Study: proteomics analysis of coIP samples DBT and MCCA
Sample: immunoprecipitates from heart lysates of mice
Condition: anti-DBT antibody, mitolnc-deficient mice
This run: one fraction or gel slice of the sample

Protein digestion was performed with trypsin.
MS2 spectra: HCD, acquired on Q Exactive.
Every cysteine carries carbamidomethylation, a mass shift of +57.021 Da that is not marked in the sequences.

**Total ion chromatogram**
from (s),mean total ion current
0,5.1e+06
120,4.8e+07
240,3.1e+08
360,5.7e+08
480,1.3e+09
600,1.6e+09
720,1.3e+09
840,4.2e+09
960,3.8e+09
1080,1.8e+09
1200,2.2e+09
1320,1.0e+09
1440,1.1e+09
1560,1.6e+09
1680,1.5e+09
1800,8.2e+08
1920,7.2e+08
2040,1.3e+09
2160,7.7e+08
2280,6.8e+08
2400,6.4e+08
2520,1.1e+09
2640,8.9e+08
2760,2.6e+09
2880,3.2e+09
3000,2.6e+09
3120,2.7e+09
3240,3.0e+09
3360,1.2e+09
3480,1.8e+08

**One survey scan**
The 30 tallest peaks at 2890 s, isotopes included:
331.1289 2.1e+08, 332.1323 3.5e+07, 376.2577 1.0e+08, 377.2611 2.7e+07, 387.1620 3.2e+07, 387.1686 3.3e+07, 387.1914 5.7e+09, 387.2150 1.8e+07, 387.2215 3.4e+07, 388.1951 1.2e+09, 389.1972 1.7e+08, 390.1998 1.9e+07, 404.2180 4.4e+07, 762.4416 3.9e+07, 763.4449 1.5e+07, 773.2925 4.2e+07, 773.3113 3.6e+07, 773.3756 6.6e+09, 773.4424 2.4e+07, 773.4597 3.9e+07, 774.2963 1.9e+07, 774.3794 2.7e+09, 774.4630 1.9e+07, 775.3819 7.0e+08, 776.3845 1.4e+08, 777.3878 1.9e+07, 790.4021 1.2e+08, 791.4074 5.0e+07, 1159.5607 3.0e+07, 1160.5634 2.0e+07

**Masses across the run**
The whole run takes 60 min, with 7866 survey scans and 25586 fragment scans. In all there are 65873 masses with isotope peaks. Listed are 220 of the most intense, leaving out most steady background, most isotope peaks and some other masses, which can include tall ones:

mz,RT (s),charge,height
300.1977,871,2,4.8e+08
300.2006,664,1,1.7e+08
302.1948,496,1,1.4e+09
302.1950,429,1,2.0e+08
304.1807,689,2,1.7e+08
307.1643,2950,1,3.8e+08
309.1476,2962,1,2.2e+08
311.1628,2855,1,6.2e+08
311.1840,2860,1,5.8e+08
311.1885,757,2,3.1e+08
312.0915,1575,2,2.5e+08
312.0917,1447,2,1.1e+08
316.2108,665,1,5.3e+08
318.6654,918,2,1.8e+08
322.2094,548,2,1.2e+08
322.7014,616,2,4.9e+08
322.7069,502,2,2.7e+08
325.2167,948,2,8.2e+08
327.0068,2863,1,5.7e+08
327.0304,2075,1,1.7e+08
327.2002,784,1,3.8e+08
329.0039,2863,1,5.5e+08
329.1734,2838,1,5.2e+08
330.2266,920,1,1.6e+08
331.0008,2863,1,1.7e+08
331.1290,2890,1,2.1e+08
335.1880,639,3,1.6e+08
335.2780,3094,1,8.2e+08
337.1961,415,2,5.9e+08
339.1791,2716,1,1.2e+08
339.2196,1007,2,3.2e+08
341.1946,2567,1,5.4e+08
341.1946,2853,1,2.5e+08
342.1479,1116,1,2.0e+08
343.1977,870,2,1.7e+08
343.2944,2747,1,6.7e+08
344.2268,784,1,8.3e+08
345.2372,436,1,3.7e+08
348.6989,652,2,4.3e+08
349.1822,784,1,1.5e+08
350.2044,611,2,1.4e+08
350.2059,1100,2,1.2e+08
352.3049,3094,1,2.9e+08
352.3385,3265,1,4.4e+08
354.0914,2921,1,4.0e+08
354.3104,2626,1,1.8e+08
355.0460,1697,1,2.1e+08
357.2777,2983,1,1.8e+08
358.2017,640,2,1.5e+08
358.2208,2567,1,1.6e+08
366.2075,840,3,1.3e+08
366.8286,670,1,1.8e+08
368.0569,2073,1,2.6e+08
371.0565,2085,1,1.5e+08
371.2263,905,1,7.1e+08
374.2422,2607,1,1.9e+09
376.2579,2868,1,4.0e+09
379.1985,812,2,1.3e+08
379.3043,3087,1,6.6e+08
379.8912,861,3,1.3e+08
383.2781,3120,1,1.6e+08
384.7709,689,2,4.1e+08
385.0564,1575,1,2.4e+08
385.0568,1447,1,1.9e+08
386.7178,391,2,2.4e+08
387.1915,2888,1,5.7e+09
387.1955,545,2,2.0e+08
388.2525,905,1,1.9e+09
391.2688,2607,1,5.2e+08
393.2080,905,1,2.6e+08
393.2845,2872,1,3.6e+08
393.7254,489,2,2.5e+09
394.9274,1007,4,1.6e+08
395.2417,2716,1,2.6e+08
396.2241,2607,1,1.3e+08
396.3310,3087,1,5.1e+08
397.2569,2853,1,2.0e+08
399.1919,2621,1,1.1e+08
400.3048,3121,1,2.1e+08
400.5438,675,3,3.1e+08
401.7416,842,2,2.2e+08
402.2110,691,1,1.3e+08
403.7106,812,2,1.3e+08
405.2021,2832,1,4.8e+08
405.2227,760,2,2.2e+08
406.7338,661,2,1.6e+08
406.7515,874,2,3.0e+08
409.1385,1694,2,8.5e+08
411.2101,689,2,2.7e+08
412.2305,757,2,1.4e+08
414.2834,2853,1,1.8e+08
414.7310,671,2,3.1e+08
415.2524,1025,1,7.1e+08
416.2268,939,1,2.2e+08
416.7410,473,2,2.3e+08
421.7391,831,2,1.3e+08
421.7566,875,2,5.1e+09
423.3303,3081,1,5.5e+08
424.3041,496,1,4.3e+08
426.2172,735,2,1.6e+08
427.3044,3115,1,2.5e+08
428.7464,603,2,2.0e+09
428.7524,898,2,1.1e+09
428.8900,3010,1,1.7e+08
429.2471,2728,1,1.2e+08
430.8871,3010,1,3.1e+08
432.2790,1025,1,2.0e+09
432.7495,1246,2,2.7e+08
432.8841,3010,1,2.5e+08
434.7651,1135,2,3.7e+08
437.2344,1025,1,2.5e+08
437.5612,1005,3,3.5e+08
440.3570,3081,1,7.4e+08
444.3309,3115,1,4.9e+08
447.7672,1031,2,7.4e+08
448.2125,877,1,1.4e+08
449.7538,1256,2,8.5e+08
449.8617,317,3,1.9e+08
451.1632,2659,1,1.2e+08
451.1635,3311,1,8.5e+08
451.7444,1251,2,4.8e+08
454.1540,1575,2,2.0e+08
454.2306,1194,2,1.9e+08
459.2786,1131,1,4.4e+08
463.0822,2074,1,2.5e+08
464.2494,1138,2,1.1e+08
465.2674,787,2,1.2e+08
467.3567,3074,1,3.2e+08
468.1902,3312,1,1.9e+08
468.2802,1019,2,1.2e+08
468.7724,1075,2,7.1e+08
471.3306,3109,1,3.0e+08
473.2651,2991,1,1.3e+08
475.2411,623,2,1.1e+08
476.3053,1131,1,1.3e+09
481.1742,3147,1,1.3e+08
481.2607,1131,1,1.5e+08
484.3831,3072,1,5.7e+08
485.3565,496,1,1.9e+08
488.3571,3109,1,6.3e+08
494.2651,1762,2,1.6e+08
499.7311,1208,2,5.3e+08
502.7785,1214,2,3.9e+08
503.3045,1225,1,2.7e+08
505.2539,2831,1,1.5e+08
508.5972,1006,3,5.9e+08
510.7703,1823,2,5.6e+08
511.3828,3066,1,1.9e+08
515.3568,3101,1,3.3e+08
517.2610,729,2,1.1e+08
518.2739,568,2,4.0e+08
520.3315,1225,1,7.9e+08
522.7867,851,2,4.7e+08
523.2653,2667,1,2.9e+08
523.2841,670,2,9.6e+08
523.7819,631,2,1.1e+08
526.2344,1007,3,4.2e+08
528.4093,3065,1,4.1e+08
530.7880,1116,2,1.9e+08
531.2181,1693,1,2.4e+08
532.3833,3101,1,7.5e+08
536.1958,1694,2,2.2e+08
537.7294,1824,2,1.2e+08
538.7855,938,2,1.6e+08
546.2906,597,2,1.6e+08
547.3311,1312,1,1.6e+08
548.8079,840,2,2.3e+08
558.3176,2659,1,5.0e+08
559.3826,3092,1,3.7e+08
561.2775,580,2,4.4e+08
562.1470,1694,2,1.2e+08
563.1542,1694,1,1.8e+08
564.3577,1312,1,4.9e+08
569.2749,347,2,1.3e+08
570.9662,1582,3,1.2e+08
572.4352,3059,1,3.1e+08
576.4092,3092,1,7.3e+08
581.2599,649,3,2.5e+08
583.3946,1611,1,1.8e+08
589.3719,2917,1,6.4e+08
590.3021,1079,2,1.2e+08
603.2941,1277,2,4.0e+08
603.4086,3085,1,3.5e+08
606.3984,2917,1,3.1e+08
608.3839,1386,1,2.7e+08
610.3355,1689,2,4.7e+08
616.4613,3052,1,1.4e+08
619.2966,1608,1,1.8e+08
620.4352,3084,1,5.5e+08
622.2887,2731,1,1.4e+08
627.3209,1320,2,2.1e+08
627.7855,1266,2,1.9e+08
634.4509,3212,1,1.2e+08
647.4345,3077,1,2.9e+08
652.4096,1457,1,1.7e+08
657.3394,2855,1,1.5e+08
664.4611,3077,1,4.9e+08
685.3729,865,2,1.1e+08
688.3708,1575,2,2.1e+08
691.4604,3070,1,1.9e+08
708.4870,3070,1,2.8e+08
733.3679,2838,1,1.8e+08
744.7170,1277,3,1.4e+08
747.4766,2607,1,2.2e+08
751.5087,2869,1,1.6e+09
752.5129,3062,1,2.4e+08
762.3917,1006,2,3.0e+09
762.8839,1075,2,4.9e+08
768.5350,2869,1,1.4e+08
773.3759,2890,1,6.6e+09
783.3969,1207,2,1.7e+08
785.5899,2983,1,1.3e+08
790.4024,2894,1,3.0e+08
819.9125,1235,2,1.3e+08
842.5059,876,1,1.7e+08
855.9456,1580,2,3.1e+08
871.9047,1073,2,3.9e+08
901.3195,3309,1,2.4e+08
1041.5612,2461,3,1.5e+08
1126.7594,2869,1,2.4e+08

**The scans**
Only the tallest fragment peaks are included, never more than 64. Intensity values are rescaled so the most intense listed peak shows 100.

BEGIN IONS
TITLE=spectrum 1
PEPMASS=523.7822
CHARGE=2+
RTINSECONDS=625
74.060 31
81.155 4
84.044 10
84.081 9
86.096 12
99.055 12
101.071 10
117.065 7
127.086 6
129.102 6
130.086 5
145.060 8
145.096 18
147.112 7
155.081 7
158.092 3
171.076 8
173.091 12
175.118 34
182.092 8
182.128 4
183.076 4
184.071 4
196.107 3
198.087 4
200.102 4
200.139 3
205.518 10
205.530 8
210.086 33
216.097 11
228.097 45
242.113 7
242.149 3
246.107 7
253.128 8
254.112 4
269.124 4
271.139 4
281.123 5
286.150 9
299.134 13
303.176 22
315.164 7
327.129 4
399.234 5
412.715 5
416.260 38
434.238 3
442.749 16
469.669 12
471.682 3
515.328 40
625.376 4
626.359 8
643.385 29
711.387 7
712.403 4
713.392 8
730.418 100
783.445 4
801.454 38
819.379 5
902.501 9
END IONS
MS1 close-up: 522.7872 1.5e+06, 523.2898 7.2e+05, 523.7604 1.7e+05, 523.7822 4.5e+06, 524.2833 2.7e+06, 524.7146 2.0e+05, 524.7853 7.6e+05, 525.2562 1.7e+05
Likeliest peptide: GSTASQVLQR (confidence 99%)
Matched peaks: 175.118 -> y1, 303.176 -> y2, 416.260 -> y3, 515.328 -> y4, 643.385 -> y5, 730.418 -> y6, 801.454 -> y7, 902.501 -> y8, 145.060 -> b2, 246.107 -> b3, 158.092 -> y1-NH3, 286.150 -> y2-NH3, 399.234 -> y3-NH3, 626.359 -> y5-NH3, 712.403 -> y6-H2O, 713.392 -> y6-NH3, 783.445 -> y7-H2O, 442.749 -> y8-H2O(2+), 228.097 -> b3-H2O, 299.134 -> b4-H2O, 117.065 -> a2, 145.096 -> int. TA-CO, 155.081 -> int. TA-H2O, 173.091 -> int. TA, 198.087 -> int. SQ-H2O, 216.097 -> int. SQ, 242.149 -> int. LQ, 315.164 -> int. SQV, 74.060 -> Imm-T, 84.044 -> Imm-Q-NH3, 86.096 -> Imm-L/I, 101.071 -> Imm-Q

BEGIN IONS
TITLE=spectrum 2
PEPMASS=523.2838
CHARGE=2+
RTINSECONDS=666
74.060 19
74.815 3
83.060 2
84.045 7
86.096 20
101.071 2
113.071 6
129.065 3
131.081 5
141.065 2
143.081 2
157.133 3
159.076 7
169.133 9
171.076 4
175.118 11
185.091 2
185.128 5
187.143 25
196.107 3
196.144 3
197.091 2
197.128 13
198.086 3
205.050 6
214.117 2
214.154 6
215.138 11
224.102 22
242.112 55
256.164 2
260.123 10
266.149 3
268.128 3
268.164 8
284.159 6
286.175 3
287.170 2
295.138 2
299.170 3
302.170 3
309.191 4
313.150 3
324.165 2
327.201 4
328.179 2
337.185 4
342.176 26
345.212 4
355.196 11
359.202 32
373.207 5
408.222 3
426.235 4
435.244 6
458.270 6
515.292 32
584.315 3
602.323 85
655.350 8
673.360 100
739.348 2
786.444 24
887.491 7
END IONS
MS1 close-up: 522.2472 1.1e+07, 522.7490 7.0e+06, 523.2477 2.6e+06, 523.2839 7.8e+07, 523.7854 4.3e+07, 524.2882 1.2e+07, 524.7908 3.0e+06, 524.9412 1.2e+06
Likeliest peptide: ASTLASGVPSR (confidence 99%)
Matched peaks: 175.118 -> y1, 359.202 -> y3, 458.270 -> y4, 515.292 -> y5, 602.323 -> y6, 673.360 -> y7, 337.185 -> y7(2+), 786.444 -> y8, 887.491 -> y9, 159.076 -> b2, 260.123 -> b3, 373.207 -> b4, 342.176 -> y3-NH3, 584.315 -> y6-H2O, 655.350 -> y7-H2O, 328.179 -> y7-H2O(2+), 435.244 -> y9-H2O(2+), 141.065 -> b2-H2O, 242.112 -> b3-H2O, 355.196 -> b4-H2O, 426.235 -> b5-H2O, 131.081 -> a2, 345.212 -> a4, 157.133 -> int. LA-CO, 169.133 -> int. VP-CO, 185.091 -> int. PS, 185.128 -> int. LA, 187.143 -> int. TL-CO, 197.128 -> int. VP, 215.138 -> int. TL, 266.149 -> int. VPS-H2O, 268.164 -> int. TLA-H2O, 284.159 -> int. VPS, 286.175 -> int. TLA, 302.170 -> int. STL, 74.060 -> Imm-T, 86.096 -> Imm-L/I

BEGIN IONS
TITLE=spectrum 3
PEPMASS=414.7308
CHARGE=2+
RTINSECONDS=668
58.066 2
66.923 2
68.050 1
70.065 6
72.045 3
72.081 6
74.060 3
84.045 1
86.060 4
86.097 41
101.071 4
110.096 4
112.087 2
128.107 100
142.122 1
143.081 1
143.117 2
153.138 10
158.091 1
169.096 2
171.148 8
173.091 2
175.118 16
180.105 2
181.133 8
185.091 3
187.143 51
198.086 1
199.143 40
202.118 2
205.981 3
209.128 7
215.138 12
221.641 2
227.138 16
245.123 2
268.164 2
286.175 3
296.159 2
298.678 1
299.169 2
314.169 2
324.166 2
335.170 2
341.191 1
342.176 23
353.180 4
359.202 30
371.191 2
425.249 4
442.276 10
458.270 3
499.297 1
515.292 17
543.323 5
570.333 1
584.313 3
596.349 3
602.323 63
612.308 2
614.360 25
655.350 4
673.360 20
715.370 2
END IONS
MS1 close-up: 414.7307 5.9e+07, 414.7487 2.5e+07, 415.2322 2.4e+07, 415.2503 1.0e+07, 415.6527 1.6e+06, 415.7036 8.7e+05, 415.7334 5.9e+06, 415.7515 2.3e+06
Likeliest peptide: LAEGVPSR (confidence 98%)
Matched peaks: 175.118 -> y1, 359.202 -> y3, 458.270 -> y4, 515.292 -> y5, 715.370 -> y7, 314.169 -> b3, 371.191 -> b4, 158.091 -> y1-NH3, 245.123 -> y2-NH3, 341.191 -> y3-H2O, 342.176 -> y3-NH3, 296.159 -> b3-H2O, 353.180 -> b4-H2O, 286.175 -> a3, 70.065 -> Imm-P, 72.081 -> Imm-V, 84.045 -> Imm-E-H2O, 86.097 -> Imm-L/I, 112.087 -> Imm-R-NH3

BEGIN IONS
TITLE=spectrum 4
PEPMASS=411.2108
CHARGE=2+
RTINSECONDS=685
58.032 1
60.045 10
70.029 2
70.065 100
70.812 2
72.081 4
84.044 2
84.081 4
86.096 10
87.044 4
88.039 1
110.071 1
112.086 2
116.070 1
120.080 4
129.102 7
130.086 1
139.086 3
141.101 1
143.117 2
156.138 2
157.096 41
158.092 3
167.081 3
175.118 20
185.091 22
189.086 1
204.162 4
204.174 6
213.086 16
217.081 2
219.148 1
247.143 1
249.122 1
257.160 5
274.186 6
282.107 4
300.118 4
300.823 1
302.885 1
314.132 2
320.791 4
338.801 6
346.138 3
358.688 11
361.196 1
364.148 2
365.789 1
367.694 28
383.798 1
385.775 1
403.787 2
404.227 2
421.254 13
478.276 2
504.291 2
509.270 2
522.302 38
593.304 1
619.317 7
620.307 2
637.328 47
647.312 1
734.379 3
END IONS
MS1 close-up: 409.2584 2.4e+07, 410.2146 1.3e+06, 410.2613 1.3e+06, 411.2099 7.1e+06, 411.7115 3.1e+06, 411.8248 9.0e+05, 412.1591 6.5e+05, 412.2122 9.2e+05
Likeliest peptide: SPDTFVR (confidence 99%)
Matched peaks: 175.118 -> y1, 274.186 -> y2, 421.254 -> y3, 522.302 -> y4, 637.328 -> y5, 734.379 -> y6, 367.694 -> y6(2+), 185.091 -> b2, 300.118 -> b3, 158.092 -> y1-NH3, 257.160 -> y2-NH3, 404.227 -> y3-NH3, 504.291 -> y4-H2O, 619.317 -> y5-H2O, 620.307 -> y5-NH3, 358.688 -> y6-H2O(2+), 167.081 -> b2-H2O, 282.107 -> b3-H2O, 60.045 -> a1, 157.096 -> a2, 189.086 -> int. DT-CO, 213.086 -> int. PD, 217.081 -> int. DT, 219.148 -> int. FV-CO, 247.143 -> int. FV, 249.122 -> int. TF, 314.132 -> int. PDT, 346.138 -> int. DTF-H2O, 364.148 -> int. DTF, 70.065 -> Imm-P, 72.081 -> Imm-V, 88.039 -> Imm-D, 112.086 -> Imm-R-NH3, 120.080 -> Imm-F

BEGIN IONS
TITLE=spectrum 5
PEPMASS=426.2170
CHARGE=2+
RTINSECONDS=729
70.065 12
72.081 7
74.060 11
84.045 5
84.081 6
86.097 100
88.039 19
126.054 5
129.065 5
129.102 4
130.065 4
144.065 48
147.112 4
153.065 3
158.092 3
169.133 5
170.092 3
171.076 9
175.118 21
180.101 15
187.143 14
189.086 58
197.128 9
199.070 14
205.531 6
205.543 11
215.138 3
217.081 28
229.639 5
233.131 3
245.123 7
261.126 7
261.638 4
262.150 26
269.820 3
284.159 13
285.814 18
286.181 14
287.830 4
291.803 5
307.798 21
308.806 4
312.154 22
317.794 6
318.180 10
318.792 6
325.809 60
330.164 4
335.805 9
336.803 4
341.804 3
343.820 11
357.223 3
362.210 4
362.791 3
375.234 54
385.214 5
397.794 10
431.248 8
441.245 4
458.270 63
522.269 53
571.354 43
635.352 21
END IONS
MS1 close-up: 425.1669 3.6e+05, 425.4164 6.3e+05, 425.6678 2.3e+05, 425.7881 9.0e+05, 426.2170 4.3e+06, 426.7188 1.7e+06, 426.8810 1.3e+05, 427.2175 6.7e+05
Likeliest peptide: DTLM(ox)ISR (confidence 99%)
Matched peaks: 175.118 -> y1, 262.150 -> y2, 375.234 -> y3, 522.269 -> y4, 261.638 -> y4(2+), 635.352 -> y5, 318.180 -> y5(2+), 217.081 -> b2, 330.164 -> b3, 158.092 -> y1-NH3, 245.123 -> y2-NH3, 357.223 -> y3-H2O, 458.270 -> y4-CH4SO, 229.639 -> y4-CH4SO(2+), 571.354 -> y5-CH4SO, 286.181 -> y5-CH4SO(2+), 199.070 -> b2-H2O, 312.154 -> b3-H2O, 88.039 -> a1, 189.086 -> a2, 187.143 -> int. TL-CO, 197.128 -> int. TL-H2O, 215.138 -> int. TL, 233.131 -> int. LM(ox)-CO, 261.126 -> int. LM(ox), 74.060 -> Imm-T, 86.097 -> Imm-L/I

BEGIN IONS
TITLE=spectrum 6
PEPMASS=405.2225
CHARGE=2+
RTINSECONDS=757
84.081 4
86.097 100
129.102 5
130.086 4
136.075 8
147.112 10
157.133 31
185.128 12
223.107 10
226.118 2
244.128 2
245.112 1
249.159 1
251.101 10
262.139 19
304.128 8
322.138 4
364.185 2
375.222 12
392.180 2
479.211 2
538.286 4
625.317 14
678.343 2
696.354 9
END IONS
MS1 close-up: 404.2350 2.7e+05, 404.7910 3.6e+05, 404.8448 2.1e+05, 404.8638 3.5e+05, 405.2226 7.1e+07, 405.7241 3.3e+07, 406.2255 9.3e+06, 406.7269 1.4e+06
Likeliest peptide: LASYLDK (confidence 99%)
Matched peaks: 147.112 -> y1, 262.139 -> y2, 375.222 -> y3, 538.286 -> y4, 625.317 -> y5, 696.354 -> y6, 185.128 -> b2, 129.102 -> y1-H2O, 130.086 -> y1-NH3, 244.128 -> y2-H2O, 245.112 -> y2-NH3, 678.343 -> y6-H2O, 157.133 -> a2, 223.107 -> int. SY-CO, 251.101 -> int. SY, 304.128 -> int. ASY-H2O, 322.138 -> int. ASY, 364.185 -> int. SYL, 392.180 -> int. YLD, 479.211 -> int. SYLD, 84.081 -> Imm-K-NH3, 86.097 -> Imm-L/I, 136.075 -> Imm-Y

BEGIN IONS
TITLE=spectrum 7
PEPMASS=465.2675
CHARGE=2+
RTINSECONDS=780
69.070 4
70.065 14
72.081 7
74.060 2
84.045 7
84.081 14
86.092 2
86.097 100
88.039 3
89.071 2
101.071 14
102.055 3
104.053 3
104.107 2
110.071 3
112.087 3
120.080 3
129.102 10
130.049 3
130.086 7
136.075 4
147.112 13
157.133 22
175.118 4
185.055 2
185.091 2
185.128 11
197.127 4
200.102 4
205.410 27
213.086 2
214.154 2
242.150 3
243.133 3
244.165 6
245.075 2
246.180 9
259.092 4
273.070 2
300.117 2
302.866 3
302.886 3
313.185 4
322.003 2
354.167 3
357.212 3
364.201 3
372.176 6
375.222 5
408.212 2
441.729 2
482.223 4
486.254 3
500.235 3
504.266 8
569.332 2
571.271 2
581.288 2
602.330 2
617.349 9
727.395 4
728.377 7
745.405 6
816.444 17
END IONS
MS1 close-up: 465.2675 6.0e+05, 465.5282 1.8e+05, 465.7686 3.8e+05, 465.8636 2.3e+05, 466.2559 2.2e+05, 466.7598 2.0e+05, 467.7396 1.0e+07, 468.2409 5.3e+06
Likeliest peptide: IAQLEEVK (confidence 99%)
Matched peaks: 147.112 -> y1, 246.180 -> y2, 375.222 -> y3, 504.266 -> y4, 617.349 -> y5, 745.405 -> y6, 816.444 -> y7, 185.128 -> b2, 313.185 -> b3, 129.102 -> y1-H2O, 130.086 -> y1-NH3, 357.212 -> y3-H2O, 486.254 -> y4-H2O, 727.395 -> y6-H2O, 728.377 -> y6-NH3, 364.201 -> y6-H2O(2+), 157.133 -> a2, 200.102 -> int. AQ, 214.154 -> int. QL-CO, 242.150 -> int. QL, 243.133 -> int. LE, 259.092 -> int. EE, 354.167 -> int. LEE-H2O, 372.176 -> int. LEE, 500.235 -> int. QLEE, 72.081 -> Imm-V, 84.045 -> Imm-E-H2O, 84.081 -> Imm-K-NH3, 86.097 -> Imm-L/I, 101.071 -> Imm-Q, 102.055 -> Imm-E

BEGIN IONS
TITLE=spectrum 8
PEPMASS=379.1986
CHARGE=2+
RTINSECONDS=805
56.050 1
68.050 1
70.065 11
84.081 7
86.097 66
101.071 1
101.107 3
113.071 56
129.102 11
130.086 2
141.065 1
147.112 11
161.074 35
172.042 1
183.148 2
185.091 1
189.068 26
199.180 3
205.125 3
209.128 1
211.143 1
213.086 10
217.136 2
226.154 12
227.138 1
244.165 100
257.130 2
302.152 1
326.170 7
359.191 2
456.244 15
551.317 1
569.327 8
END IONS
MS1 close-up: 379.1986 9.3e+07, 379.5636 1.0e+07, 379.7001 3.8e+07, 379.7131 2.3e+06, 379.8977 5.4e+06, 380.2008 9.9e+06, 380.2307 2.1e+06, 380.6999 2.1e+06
Likeliest peptide: GMLPDPK (confidence 99%)
Matched peaks: 147.112 -> y1, 244.165 -> y2, 359.191 -> y3, 456.244 -> y4, 569.327 -> y5, 189.068 -> b2, 302.152 -> b3, 129.102 -> y1-H2O, 130.086 -> y1-NH3, 226.154 -> y2-H2O, 227.138 -> y2-NH3, 551.317 -> y5-H2O, 161.074 -> a2, 183.148 -> int. LP-CO, 185.091 -> int. PD-CO, 211.143 -> int. LP, 213.086 -> int. PD, 326.170 -> int. LPD, 70.065 -> Imm-P, 84.081 -> Imm-K-NH3, 86.097 -> Imm-L/I, 101.107 -> Imm-K

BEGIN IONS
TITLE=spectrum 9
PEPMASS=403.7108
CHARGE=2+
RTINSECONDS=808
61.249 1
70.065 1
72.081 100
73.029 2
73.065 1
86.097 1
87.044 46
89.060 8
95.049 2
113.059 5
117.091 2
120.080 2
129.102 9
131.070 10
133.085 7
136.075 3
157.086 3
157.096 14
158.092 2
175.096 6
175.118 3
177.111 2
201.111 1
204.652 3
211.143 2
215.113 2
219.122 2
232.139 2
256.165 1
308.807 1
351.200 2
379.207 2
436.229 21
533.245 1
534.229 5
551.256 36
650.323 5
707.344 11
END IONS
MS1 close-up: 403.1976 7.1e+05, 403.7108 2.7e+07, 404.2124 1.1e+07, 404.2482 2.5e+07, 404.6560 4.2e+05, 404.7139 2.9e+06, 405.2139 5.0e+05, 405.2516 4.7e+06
Likeliest peptide: VGVN(deam)GFGR (confidence 99%)
Matched peaks: 175.118 -> y1, 232.139 -> y2, 379.207 -> y3, 436.229 -> y4, 551.256 -> y5, 650.323 -> y6, 707.344 -> y7, 157.096 -> b2, 256.165 -> b3, 158.092 -> y1-NH3, 215.113 -> y2-NH3, 534.229 -> y5-NH3, 129.102 -> a2, 72.081 -> Imm-V, 120.080 -> Imm-F

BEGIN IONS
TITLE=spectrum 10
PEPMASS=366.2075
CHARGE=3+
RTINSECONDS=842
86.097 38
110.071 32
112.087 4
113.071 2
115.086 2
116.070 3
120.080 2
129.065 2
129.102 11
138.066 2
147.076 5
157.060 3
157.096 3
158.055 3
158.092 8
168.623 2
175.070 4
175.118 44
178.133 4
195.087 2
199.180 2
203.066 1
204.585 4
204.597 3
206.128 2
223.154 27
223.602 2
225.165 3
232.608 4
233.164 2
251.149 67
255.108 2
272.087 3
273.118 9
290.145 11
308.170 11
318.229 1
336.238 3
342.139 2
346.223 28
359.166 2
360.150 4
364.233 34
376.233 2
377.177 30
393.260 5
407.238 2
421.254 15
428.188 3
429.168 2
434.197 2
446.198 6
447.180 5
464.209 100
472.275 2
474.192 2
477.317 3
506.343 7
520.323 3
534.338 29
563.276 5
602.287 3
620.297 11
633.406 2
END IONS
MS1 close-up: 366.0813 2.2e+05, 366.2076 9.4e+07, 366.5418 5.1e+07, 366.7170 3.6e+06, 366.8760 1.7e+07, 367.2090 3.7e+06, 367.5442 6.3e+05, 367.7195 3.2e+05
Likeliest peptide: HLIIGVSSDR (confidence 99%)
Matched peaks: 175.118 -> y1, 290.145 -> y2, 377.177 -> y3, 464.209 -> y4, 232.608 -> y4(2+), 563.276 -> y5, 620.297 -> y6, 251.149 -> b2, 364.233 -> b3, 477.317 -> b4, 534.338 -> b5, 633.406 -> b6, 158.092 -> y1-NH3, 273.118 -> y2-NH3, 359.166 -> y3-H2O, 360.150 -> y3-NH3, 446.198 -> y4-H2O, 447.180 -> y4-NH3, 223.602 -> y4-H2O(2+), 602.287 -> y6-H2O, 346.223 -> b3-H2O, 223.154 -> a2, 336.238 -> a3, 506.343 -> a5, 129.102 -> int. GV-CO, 147.076 -> int. SS-CO, 157.060 -> int. SS-H2O, 157.096 -> int. GV, 175.070 -> int. SS, 203.066 -> int. SD, 86.097 -> Imm-L/I, 110.071 -> Imm-H, 112.087 -> Imm-R-NH3

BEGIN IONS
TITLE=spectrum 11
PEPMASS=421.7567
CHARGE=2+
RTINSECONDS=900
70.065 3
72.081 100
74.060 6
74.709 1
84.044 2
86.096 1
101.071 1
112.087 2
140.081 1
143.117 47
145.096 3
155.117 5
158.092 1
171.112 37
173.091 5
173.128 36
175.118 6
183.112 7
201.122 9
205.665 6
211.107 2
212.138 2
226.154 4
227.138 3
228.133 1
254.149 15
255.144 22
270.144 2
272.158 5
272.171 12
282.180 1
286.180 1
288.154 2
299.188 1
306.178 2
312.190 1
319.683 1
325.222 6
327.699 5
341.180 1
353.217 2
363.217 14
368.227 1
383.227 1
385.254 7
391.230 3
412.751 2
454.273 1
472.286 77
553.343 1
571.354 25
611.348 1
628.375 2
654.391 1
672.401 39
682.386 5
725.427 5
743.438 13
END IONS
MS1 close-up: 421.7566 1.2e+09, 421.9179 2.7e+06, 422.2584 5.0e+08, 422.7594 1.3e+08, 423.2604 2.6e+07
Likeliest peptide: VATVSLPR (confidence 99%)
Matched peaks: 175.118 -> y1, 272.171 -> y2, 385.254 -> y3, 472.286 -> y4, 286.180 -> y5(2+), 672.401 -> y6, 743.438 -> y7, 171.112 -> b2, 272.158 -> b3, 158.092 -> y1-NH3, 255.144 -> y2-NH3, 368.227 -> y3-NH3, 454.273 -> y4-H2O, 228.133 -> y4-NH3(2+), 654.391 -> y6-H2O, 327.699 -> y6-H2O(2+), 725.427 -> y7-H2O, 363.217 -> y7-H2O(2+), 254.149 -> b3-H2O, 353.217 -> b4-H2O, 143.117 -> a2, 412.751 -> p-H2O(2+), 145.096 -> int. AT-CO, 173.091 -> int. AT, 173.128 -> int. TV-CO, 183.112 -> int. TV-H2O, 201.122 -> int. TV, 270.144 -> int. TVS-H2O, 288.154 -> int. TVS, 70.065 -> Imm-P, 72.081 -> Imm-V, 74.060 -> Imm-T, 86.096 -> Imm-L/I, 112.087 -> Imm-R-NH3

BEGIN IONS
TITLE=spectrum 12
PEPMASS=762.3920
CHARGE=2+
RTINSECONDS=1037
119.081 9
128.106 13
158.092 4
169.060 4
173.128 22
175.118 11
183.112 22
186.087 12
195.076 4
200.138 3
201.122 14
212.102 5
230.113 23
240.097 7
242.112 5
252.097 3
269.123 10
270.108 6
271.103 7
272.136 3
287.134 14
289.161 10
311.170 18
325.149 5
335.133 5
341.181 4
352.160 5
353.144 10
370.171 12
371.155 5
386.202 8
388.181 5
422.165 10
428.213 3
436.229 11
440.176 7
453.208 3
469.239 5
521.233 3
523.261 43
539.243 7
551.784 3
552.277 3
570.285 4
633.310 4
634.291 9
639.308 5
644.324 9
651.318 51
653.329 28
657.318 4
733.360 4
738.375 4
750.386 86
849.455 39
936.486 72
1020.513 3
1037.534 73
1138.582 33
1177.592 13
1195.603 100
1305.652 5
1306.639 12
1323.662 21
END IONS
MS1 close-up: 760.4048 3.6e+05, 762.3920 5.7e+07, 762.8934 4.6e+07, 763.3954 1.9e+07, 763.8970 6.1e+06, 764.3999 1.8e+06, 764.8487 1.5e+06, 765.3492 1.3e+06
Likeliest peptide: VTQGTTSVVQSFNR (confidence 99%)
Matched peaks: 175.118 -> y1, 289.161 -> y2, 436.229 -> y3, 523.261 -> y4, 651.318 -> y5, 750.386 -> y6, 849.455 -> y7, 936.486 -> y8, 1037.534 -> y9, 1138.582 -> y10, 1195.603 -> y11, 1323.662 -> y12, 201.122 -> b2, 386.202 -> b4, 158.092 -> y1-NH3, 272.136 -> y2-NH3, 633.310 -> y5-H2O, 634.291 -> y5-NH3, 733.360 -> y6-NH3, 1020.513 -> y9-NH3, 1177.592 -> y11-H2O, 1305.652 -> y12-H2O, 1306.639 -> y12-NH3, 653.329 -> y12-H2O(2+), 183.112 -> b2-H2O, 311.170 -> b3-H2O, 469.239 -> b5-H2O, 570.285 -> b6-H2O, 657.318 -> b7-H2O, 173.128 -> a2, 186.087 -> int. QG, 212.102 -> int. TQ-H2O, 230.113 -> int. TQ, 269.123 -> int. TQG-H2O, 287.134 -> int. TQG, 388.181 -> int. TQGT

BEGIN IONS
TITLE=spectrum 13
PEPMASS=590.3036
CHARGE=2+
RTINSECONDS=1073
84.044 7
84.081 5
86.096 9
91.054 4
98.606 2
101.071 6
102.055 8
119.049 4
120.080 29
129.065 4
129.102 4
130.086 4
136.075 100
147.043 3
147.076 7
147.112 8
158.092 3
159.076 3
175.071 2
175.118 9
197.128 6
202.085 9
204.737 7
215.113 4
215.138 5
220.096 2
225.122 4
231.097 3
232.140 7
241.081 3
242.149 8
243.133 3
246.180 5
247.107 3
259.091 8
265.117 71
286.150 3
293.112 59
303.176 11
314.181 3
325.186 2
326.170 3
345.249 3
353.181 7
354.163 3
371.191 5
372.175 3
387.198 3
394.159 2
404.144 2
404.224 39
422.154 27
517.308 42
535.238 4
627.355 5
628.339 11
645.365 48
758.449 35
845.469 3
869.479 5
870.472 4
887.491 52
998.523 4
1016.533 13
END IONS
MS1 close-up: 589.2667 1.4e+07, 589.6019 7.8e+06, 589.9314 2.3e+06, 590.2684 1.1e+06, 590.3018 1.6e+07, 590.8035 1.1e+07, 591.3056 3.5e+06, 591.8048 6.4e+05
Likeliest peptide: YEELQITAGR (confidence 99%)
Matched peaks: 175.118 -> y1, 232.140 -> y2, 303.176 -> y3, 404.224 -> y4, 517.308 -> y5, 645.365 -> y6, 758.449 -> y7, 887.491 -> y8, 1016.533 -> y9, 293.112 -> b2, 422.154 -> b3, 535.238 -> b4, 158.092 -> y1-NH3, 215.113 -> y2-NH3, 286.150 -> y3-NH3, 387.198 -> y4-NH3, 627.355 -> y6-H2O, 628.339 -> y6-NH3, 314.181 -> y6-H2O(2+), 869.479 -> y8-H2O, 870.472 -> y8-NH3, 998.523 -> y9-H2O, 404.144 -> b3-H2O, 265.117 -> a2, 394.159 -> a3, 129.065 -> int. AG, 197.128 -> int. IT-H2O, 215.138 -> int. IT, 225.122 -> int. EL-H2O, 231.097 -> int. EE-CO, 241.081 -> int. EE-H2O, 242.149 -> int. LQ, 243.133 -> int. EL, 259.091 -> int. EE, 353.181 -> int. ELQ-H2O, 354.163 -> int. EEL-H2O, 371.191 -> int. ELQ, 372.175 -> int. EEL, 84.044 -> Imm-E-H2O, 86.096 -> Imm-L/I, 101.071 -> Imm-Q, 102.055 -> Imm-E, 136.075 -> Imm-Y

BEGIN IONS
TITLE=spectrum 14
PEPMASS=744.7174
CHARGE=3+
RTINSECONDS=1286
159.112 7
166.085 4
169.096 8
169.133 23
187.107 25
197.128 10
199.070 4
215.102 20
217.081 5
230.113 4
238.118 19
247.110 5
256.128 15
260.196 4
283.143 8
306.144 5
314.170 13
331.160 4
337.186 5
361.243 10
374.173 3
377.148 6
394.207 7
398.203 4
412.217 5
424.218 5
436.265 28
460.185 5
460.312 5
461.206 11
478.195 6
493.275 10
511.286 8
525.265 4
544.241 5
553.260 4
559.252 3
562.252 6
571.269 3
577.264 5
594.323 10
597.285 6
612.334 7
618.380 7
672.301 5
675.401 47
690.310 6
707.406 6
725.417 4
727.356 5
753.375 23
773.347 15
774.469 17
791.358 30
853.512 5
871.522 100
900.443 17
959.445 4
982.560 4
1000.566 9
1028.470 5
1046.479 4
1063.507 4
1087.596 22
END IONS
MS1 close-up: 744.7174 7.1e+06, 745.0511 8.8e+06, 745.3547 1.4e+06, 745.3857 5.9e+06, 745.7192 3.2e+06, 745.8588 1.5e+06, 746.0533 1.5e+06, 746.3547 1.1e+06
Likeliest peptide: DVVM(ox)TQTPASVSEPVGGTVTIK (confidence 99%)
Matched peaks: 260.196 -> y2, 361.243 -> y3, 460.312 -> y4, 618.380 -> y6, 675.401 -> y7, 774.469 -> y8, 871.522 -> y9, 436.265 -> y9(2+), 1000.566 -> y10, 1087.596 -> y11, 215.102 -> b2, 314.170 -> b3, 461.206 -> b4, 562.252 -> b5, 690.310 -> b6, 791.358 -> b7, 959.445 -> b9, 1046.479 -> b10, 853.512 -> y9-H2O, 982.560 -> y10-H2O, 544.241 -> b5-H2O, 672.301 -> b6-H2O, 727.356 -> b7-CH4SO, 773.347 -> b7-H2O, 1028.470 -> b10-H2O, 187.107 -> a2, 169.096 -> int. PA, 169.133 -> int. PV-CO, 197.128 -> int. PV, 199.070 -> int. SE-H2O, 217.081 -> int. SE, 230.113 -> int. TQ, 238.118 -> int. PAS-H2O, 247.110 -> int. VM(ox), 256.128 -> int. PAS, 331.160 -> int. TQT, 377.148 -> int. M(ox)TQ, 398.203 -> int. QTPA, 412.217 -> int. PVGGT, 478.195 -> int. M(ox)TQT, 511.286 -> int. PVGGTV, 571.269 -> int. PASVSE

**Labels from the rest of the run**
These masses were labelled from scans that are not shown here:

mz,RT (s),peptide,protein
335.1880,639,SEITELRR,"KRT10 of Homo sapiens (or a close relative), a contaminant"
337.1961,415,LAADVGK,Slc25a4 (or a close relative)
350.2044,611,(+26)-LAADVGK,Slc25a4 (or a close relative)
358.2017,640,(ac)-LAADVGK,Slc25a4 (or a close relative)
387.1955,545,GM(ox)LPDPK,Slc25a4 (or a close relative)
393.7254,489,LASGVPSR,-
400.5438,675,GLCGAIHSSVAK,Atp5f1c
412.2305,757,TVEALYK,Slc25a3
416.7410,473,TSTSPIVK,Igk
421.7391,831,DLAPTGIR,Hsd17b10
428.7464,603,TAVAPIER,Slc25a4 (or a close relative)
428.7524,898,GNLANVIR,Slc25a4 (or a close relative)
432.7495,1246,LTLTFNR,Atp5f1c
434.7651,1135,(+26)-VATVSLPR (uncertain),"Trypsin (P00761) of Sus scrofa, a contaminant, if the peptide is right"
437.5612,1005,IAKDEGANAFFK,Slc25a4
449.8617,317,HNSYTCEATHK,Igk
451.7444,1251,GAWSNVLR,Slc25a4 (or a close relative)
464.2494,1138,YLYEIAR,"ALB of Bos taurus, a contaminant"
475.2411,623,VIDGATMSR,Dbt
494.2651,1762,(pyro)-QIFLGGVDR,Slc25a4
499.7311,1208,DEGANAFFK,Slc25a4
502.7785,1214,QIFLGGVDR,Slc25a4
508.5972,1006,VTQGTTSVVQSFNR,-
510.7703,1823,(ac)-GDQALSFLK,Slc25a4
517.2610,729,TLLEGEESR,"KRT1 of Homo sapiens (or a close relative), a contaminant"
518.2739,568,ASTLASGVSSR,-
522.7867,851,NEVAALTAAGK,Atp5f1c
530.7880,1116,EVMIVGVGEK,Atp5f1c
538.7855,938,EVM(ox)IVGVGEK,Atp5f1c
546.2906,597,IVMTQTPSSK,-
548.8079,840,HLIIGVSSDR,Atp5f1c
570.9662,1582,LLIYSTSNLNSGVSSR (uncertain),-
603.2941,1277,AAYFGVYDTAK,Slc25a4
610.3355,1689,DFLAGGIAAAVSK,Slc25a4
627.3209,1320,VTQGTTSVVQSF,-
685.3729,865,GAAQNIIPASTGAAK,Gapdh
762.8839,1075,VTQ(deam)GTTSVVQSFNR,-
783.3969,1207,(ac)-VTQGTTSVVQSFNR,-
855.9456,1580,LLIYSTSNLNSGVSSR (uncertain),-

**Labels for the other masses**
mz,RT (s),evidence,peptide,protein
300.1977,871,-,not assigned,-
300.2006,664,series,"probably a PEG-type polymer or detergent, one of a series with steps of C2H4O",-
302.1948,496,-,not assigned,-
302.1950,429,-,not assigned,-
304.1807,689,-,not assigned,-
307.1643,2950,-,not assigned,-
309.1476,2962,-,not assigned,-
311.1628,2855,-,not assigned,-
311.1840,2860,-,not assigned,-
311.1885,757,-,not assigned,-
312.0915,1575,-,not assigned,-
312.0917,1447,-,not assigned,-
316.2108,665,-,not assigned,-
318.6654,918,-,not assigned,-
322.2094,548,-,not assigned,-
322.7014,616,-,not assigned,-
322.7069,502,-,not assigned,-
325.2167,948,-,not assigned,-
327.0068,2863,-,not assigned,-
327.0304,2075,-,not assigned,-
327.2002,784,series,"probably a PEG-type polymer or detergent, one of a series with steps of C2H4O",-
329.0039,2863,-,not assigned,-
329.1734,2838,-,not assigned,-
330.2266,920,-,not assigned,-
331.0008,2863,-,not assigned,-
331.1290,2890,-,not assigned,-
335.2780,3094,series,"probably a PEG-type polymer or detergent, one of a series with steps of C2H4O",-
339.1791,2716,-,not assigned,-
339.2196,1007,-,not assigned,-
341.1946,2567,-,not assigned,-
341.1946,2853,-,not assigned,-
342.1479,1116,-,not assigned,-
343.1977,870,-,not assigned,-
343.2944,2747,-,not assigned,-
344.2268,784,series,"probably a PEG-type polymer or detergent, one of a series with steps of C2H4O",-
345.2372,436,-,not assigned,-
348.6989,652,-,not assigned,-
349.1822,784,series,"probably a PEG-type polymer or detergent, one of a series with steps of C2H4O",-
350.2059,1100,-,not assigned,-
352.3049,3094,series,"probably a PEG-type polymer or detergent, one of a series with steps of C2H4O",-
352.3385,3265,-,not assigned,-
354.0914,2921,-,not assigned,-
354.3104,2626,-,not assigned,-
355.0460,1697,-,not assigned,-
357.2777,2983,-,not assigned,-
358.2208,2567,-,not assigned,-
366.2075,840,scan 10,HLIIGVSSDR,Atp5f1c
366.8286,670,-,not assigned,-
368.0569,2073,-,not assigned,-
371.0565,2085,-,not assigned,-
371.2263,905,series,"probably a PEG-type polymer or detergent, one of a series with steps of C2H4O",-
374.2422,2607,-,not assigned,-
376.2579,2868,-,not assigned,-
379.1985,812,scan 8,GMLPDPK,Slc25a4 (or a close relative)
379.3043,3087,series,"probably a PEG-type polymer or detergent, one of a series with steps of C2H4O",-
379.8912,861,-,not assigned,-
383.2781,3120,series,"probably a PEG-type polymer or detergent, one of a series with steps of C2H4O",-
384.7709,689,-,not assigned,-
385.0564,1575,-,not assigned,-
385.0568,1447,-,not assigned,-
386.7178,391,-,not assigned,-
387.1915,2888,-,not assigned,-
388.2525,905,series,"probably a PEG-type polymer or detergent, one of a series with steps of C2H4O",-
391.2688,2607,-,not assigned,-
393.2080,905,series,"probably a PEG-type polymer or detergent, one of a series with steps of C2H4O",-
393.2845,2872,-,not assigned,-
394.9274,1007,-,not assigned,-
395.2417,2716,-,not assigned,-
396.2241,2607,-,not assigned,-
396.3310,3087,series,"probably a PEG-type polymer or detergent, one of a series with steps of C2H4O",-
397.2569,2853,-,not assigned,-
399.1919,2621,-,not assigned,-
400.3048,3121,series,"probably a PEG-type polymer or detergent, one of a series with steps of C2H4O",-
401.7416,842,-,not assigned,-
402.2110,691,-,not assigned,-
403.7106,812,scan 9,VGVN(deam)GFGR,Gapdh
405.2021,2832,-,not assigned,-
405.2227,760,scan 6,LASYLDK,"KRT10 of Homo sapiens (or a close relative), a contaminant"
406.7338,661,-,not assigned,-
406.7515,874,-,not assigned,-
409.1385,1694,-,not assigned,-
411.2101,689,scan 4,SPDTFVR,Etfa
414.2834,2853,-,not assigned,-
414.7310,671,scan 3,LAEGVPSR,Igkv12-44
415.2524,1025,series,"probably a PEG-type polymer or detergent, one of a series with steps of C2H4O",-
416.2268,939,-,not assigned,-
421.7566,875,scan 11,VATVSLPR,"Trypsin (P00761) of Sus scrofa, a contaminant"
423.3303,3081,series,"probably a PEG-type polymer or detergent, one of a series with steps of C2H4O",-
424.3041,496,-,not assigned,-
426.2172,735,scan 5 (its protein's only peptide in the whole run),DTLM(ox)ISR,Anti-dectin-1 15E2 heavy chain (A0A097PUH2) (rests on one peptide)
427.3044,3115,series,"probably a PEG-type polymer or detergent, one of a series with steps of C2H4O",-
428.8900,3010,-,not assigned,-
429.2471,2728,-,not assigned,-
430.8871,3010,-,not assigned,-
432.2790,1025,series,"probably a PEG-type polymer or detergent, one of a series with steps of C2H4O",-
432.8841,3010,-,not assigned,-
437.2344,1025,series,"probably a PEG-type polymer or detergent, one of a series with steps of C2H4O",-
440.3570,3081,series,"probably a PEG-type polymer or detergent, one of a series with steps of C2H4O",-
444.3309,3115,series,"probably a PEG-type polymer or detergent, one of a series with steps of C2H4O",-
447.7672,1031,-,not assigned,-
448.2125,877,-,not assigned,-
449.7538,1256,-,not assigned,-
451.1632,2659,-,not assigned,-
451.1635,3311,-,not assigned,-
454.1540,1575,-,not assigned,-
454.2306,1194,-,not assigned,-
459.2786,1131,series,"probably a PEG-type polymer or detergent, one of a series with steps of C2H4O",-
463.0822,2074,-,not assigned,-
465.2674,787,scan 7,IAQLEEVK,Atp5pb
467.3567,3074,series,"probably a PEG-type polymer or detergent, one of a series with steps of C2H4O",-
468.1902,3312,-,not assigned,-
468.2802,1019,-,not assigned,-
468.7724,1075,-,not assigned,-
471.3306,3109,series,"probably a PEG-type polymer or detergent, one of a series with steps of C2H4O",-
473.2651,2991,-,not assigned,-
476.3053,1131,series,"probably a PEG-type polymer or detergent, one of a series with steps of C2H4O",-
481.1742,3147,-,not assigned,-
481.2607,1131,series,"probably a PEG-type polymer or detergent, one of a series with steps of C2H4O",-
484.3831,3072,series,"probably a PEG-type polymer or detergent, one of a series with steps of C2H4O",-
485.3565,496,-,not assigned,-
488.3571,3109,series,"probably a PEG-type polymer or detergent, one of a series with steps of C2H4O",-
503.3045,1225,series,"probably a PEG-type polymer or detergent, one of a series with steps of C2H4O",-
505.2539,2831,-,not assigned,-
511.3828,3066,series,"probably a PEG-type polymer or detergent, one of a series with steps of C2H4O",-
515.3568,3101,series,"probably a PEG-type polymer or detergent, one of a series with steps of C2H4O",-
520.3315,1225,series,"probably a PEG-type polymer or detergent, one of a series with steps of C2H4O",-
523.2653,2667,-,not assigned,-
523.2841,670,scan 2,ASTLASGVPSR,-
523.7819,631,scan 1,GSTASQVLQR,Slc25a3
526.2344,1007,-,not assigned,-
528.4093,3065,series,"probably a PEG-type polymer or detergent, one of a series with steps of C2H4O",-
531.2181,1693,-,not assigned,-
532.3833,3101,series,"probably a PEG-type polymer or detergent, one of a series with steps of C2H4O",-
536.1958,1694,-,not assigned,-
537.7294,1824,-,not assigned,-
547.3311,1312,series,"probably a PEG-type polymer or detergent, one of a series with steps of C2H4O",-
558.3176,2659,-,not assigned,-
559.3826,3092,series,"probably a PEG-type polymer or detergent, one of a series with steps of C2H4O",-
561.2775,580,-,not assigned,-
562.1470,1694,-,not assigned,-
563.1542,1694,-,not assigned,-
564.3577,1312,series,"probably a PEG-type polymer or detergent, one of a series with steps of C2H4O",-
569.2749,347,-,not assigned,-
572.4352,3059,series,"probably a PEG-type polymer or detergent, one of a series with steps of C2H4O",-
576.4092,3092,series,"probably a PEG-type polymer or detergent, one of a series with steps of C2H4O",-
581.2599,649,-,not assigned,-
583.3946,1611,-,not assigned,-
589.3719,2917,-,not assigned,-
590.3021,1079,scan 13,YEELQITAGR,"KRT1 of Homo sapiens (or a close relative), a contaminant"
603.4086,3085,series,"probably a PEG-type polymer or detergent, one of a series with steps of C2H4O",-
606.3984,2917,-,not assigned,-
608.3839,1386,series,"probably a PEG-type polymer or detergent, one of a series with steps of C2H4O",-
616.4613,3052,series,"probably a PEG-type polymer or detergent, one of a series with steps of C2H4O",-
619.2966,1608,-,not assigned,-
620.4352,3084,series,"probably a PEG-type polymer or detergent, one of a series with steps of C2H4O",-
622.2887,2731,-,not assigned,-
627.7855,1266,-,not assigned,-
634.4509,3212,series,"probably a PEG-type polymer or detergent, one of a series with steps of C2H4O",-
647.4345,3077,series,"probably a PEG-type polymer or detergent, one of a series with steps of C2H4O",-
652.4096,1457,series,"probably a PEG-type polymer or detergent, one of a series with steps of C2H4O",-
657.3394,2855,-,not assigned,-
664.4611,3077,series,"probably a PEG-type polymer or detergent, one of a series with steps of C2H4O",-
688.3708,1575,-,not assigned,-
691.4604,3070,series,"probably a PEG-type polymer or detergent, one of a series with steps of C2H4O",-
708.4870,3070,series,"probably a PEG-type polymer or detergent, one of a series with steps of C2H4O",-
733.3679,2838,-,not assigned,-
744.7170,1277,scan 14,DVVM(ox)TQTPASVSEPVGGTVTIK,-
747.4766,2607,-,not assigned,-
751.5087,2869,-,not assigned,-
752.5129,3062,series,"probably a PEG-type polymer or detergent, one of a series with steps of C2H4O",-
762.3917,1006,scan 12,VTQGTTSVVQSFNR,-
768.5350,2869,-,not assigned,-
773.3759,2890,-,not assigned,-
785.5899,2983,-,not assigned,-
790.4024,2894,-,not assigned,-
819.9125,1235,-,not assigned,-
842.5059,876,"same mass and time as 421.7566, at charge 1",VATVSLPR,"Trypsin (P00761) of Sus scrofa, a contaminant"
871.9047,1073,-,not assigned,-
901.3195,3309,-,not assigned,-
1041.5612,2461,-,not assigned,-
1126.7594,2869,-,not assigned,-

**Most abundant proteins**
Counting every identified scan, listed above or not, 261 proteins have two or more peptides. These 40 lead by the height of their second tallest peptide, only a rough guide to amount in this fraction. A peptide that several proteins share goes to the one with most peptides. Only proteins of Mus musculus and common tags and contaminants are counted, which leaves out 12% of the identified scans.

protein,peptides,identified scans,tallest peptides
"ADP/ATP translocase 1 (Slc25a4, P48962)",47,265,2.0e+09 1.1e+09 1.1e+09
"ATP synthase F(1) complex subunit gamma, mitochondrial (Atp5f1c, Q91VR2)",23,95,4.7e+08 3.1e+08 2.7e+08
"Igk protein (Igk, Q58EU8)",27,54,2.3e+08 1.9e+08 4.9e+07
"Keratin, type I cytoskeletal 10 (KRT10, P13645, Homo sapiens), a common contaminant",35,87,2.2e+08 1.8e+08 1.6e+08
"Albumin (ALB, P02769, Bos taurus), a common contaminant",45,135,1.9e+08 1.5e+08 1.1e+08
"Glyceraldehyde-3-phosphate dehydrogenase (Gapdh, P16858)",22,83,1.5e+08 1.3e+08 1.1e+08
"Keratin, type II cytoskeletal 1 (KRT1, P04264, Homo sapiens), a common contaminant",45,123,1.3e+08 1.2e+08 1.1e+08
"Electron transfer flavoprotein subunit alpha, mitochondrial (Etfa, Q99LC5)",21,70,2.7e+08 1.1e+08 9.1e+07
"Solute carrier family 25 member 3 (Slc25a3, Q8VEM8)",15,56,1.4e+08 1.1e+08 7.3e+07
"Trypsin (P00761, Sus scrofa), a common contaminant",10,81,5.1e+09 7.3e+07 1.4e+07
"Lipoamide acyltransferase component of branched-chain alpha-keto acid dehydrogenase complex, mitochondrial (Dbt, P53395)",27,103,1.1e+08 7.1e+07 5.9e+07
"Cytochrome b-c1 complex subunit Rieske, mitochondrial (Uqcrfs1, Q9CR68)",11,31,1.0e+08 7.1e+07 5.3e+07
"Immunoglobulin G-binding protein G (spg, P06654, Streptococcus sp.), a common contaminant",19,49,1.1e+08 6.2e+07 6.1e+07
"ADP/ATP translocase 2 (Slc25a5, P51881)",8,23,8.8e+07 5.8e+07 3.7e+07
"Mitochondrial carnitine/acylcarnitine carrier protein (Slc25a20, Q9Z2Z6)",15,29,6.0e+07 5.6e+07 4.2e+07
"Enoyl-CoA delta isomerase 1, mitochondrial (Eci1, P42125)",14,59,6.3e+07 5.5e+07 3.4e+07
"3-hydroxyacyl-CoA dehydrogenase type-2 (Hsd17b10, O08756)",15,56,1.3e+08 4.2e+07 3.4e+07
"Electron transfer flavoprotein subunit beta (Etfb, Q9DCW4)",15,35,4.8e+07 4.1e+07 3.5e+07
"Keratin, type II cytoskeletal 2 epidermal (KRT2, P35908, Homo sapiens), a common contaminant",28,42,4.4e+07 3.5e+07 2.6e+07
"Myosin light chain 3 (Myl3, P09542)",9,19,3.9e+07 3.2e+07 1.7e+07
"Mitochondrial 2-oxoglutarate/malate carrier protein (Slc25a11, Q9CR62)",17,64,3.3e+07 3.1e+07 2.6e+07
"Keratin, type I cytoskeletal 9 (KRT9, P35527, Homo sapiens), a common contaminant",21,41,4.0e+07 3.1e+07 2.2e+07
"ATP synthase peripheral stalk subunit b, mitochondrial (Atp5pb, Q9CQQ7)",11,22,1.2e+08 2.6e+07 1.7e+07
"Pyruvate dehydrogenase E1 component subunit beta, mitochondrial (Pdhb, Q9D051)",14,30,2.1e+07 2.0e+07 1.7e+07
"L-lactate dehydrogenase B chain (Ldhb, P16125)",13,21,3.5e+07 1.9e+07 1.9e+07
"D-beta-hydroxybutyrate dehydrogenase, mitochondrial (Bdh1, Q80XN0)",15,30,2.7e+07 1.8e+07 1.2e+07
"Four and a half LIM domains protein 2 (Fhl2, O70433)",12,16,2.8e+07 1.8e+07 4.3e+06
"GTP-binding nuclear protein Ran (Ran, P62827)",6,9,4.9e+07 1.8e+07 1.5e+07
"Glutamine amidotransferase-like class 1 domain-containing protein 3, mitochondrial (Gatd3, Q9D172)",5,8,3.3e+07 1.8e+07 3.1e+06
"Protein NipSnap homolog 2 (Nipsnap2, O55126)",10,17,2.2e+07 1.7e+07 1.4e+07
"Non-selective voltage-gated ion channel VDAC2 (Vdac2, Q60930)",9,13,2.2e+07 1.6e+07 7.9e+06
"Heterogeneous nuclear ribonucleoprotein H3 (Hnrnph3, D3Z3N4)",7,12,2.8e+07 1.6e+07 1.0e+07
"Succinate--CoA ligase [ADP/GDP-forming] subunit alpha, mitochondrial (Suclg1, Q9WUM5)",10,27,1.8e+07 1.4e+07 5.4e+06
"Complement C1q subcomponent subunit B (C1qb, P14106)",5,7,2.3e+07 1.4e+07 8.8e+06
"Triosephosphate isomerase (Tpi1, P17751)",11,16,1.4e+07 1.3e+07 9.4e+06
"MICOS complex subunit Mic19 (Chchd3, Q9CRB9)",9,9,2.1e+07 1.3e+07 6.4e+06
"Heterogeneous nuclear ribonucleoproteins A2/B1 (Hnrnpa2b1, O88569)",14,24,3.4e+07 1.2e+07 1.2e+07
"Enoyl-CoA hydratase, mitochondrial (Echs1, Q8BH95)",12,22,2.4e+07 1.2e+07 9.3e+06
"Heat shock protein beta-1 (Hspb1, P14602)",11,19,1.2e+07 1.2e+07 1.0e+07
"Malate dehydrogenase, mitochondrial (Mdh2, P08249)",10,14,1.5e+07 1.1e+07 4.2e+06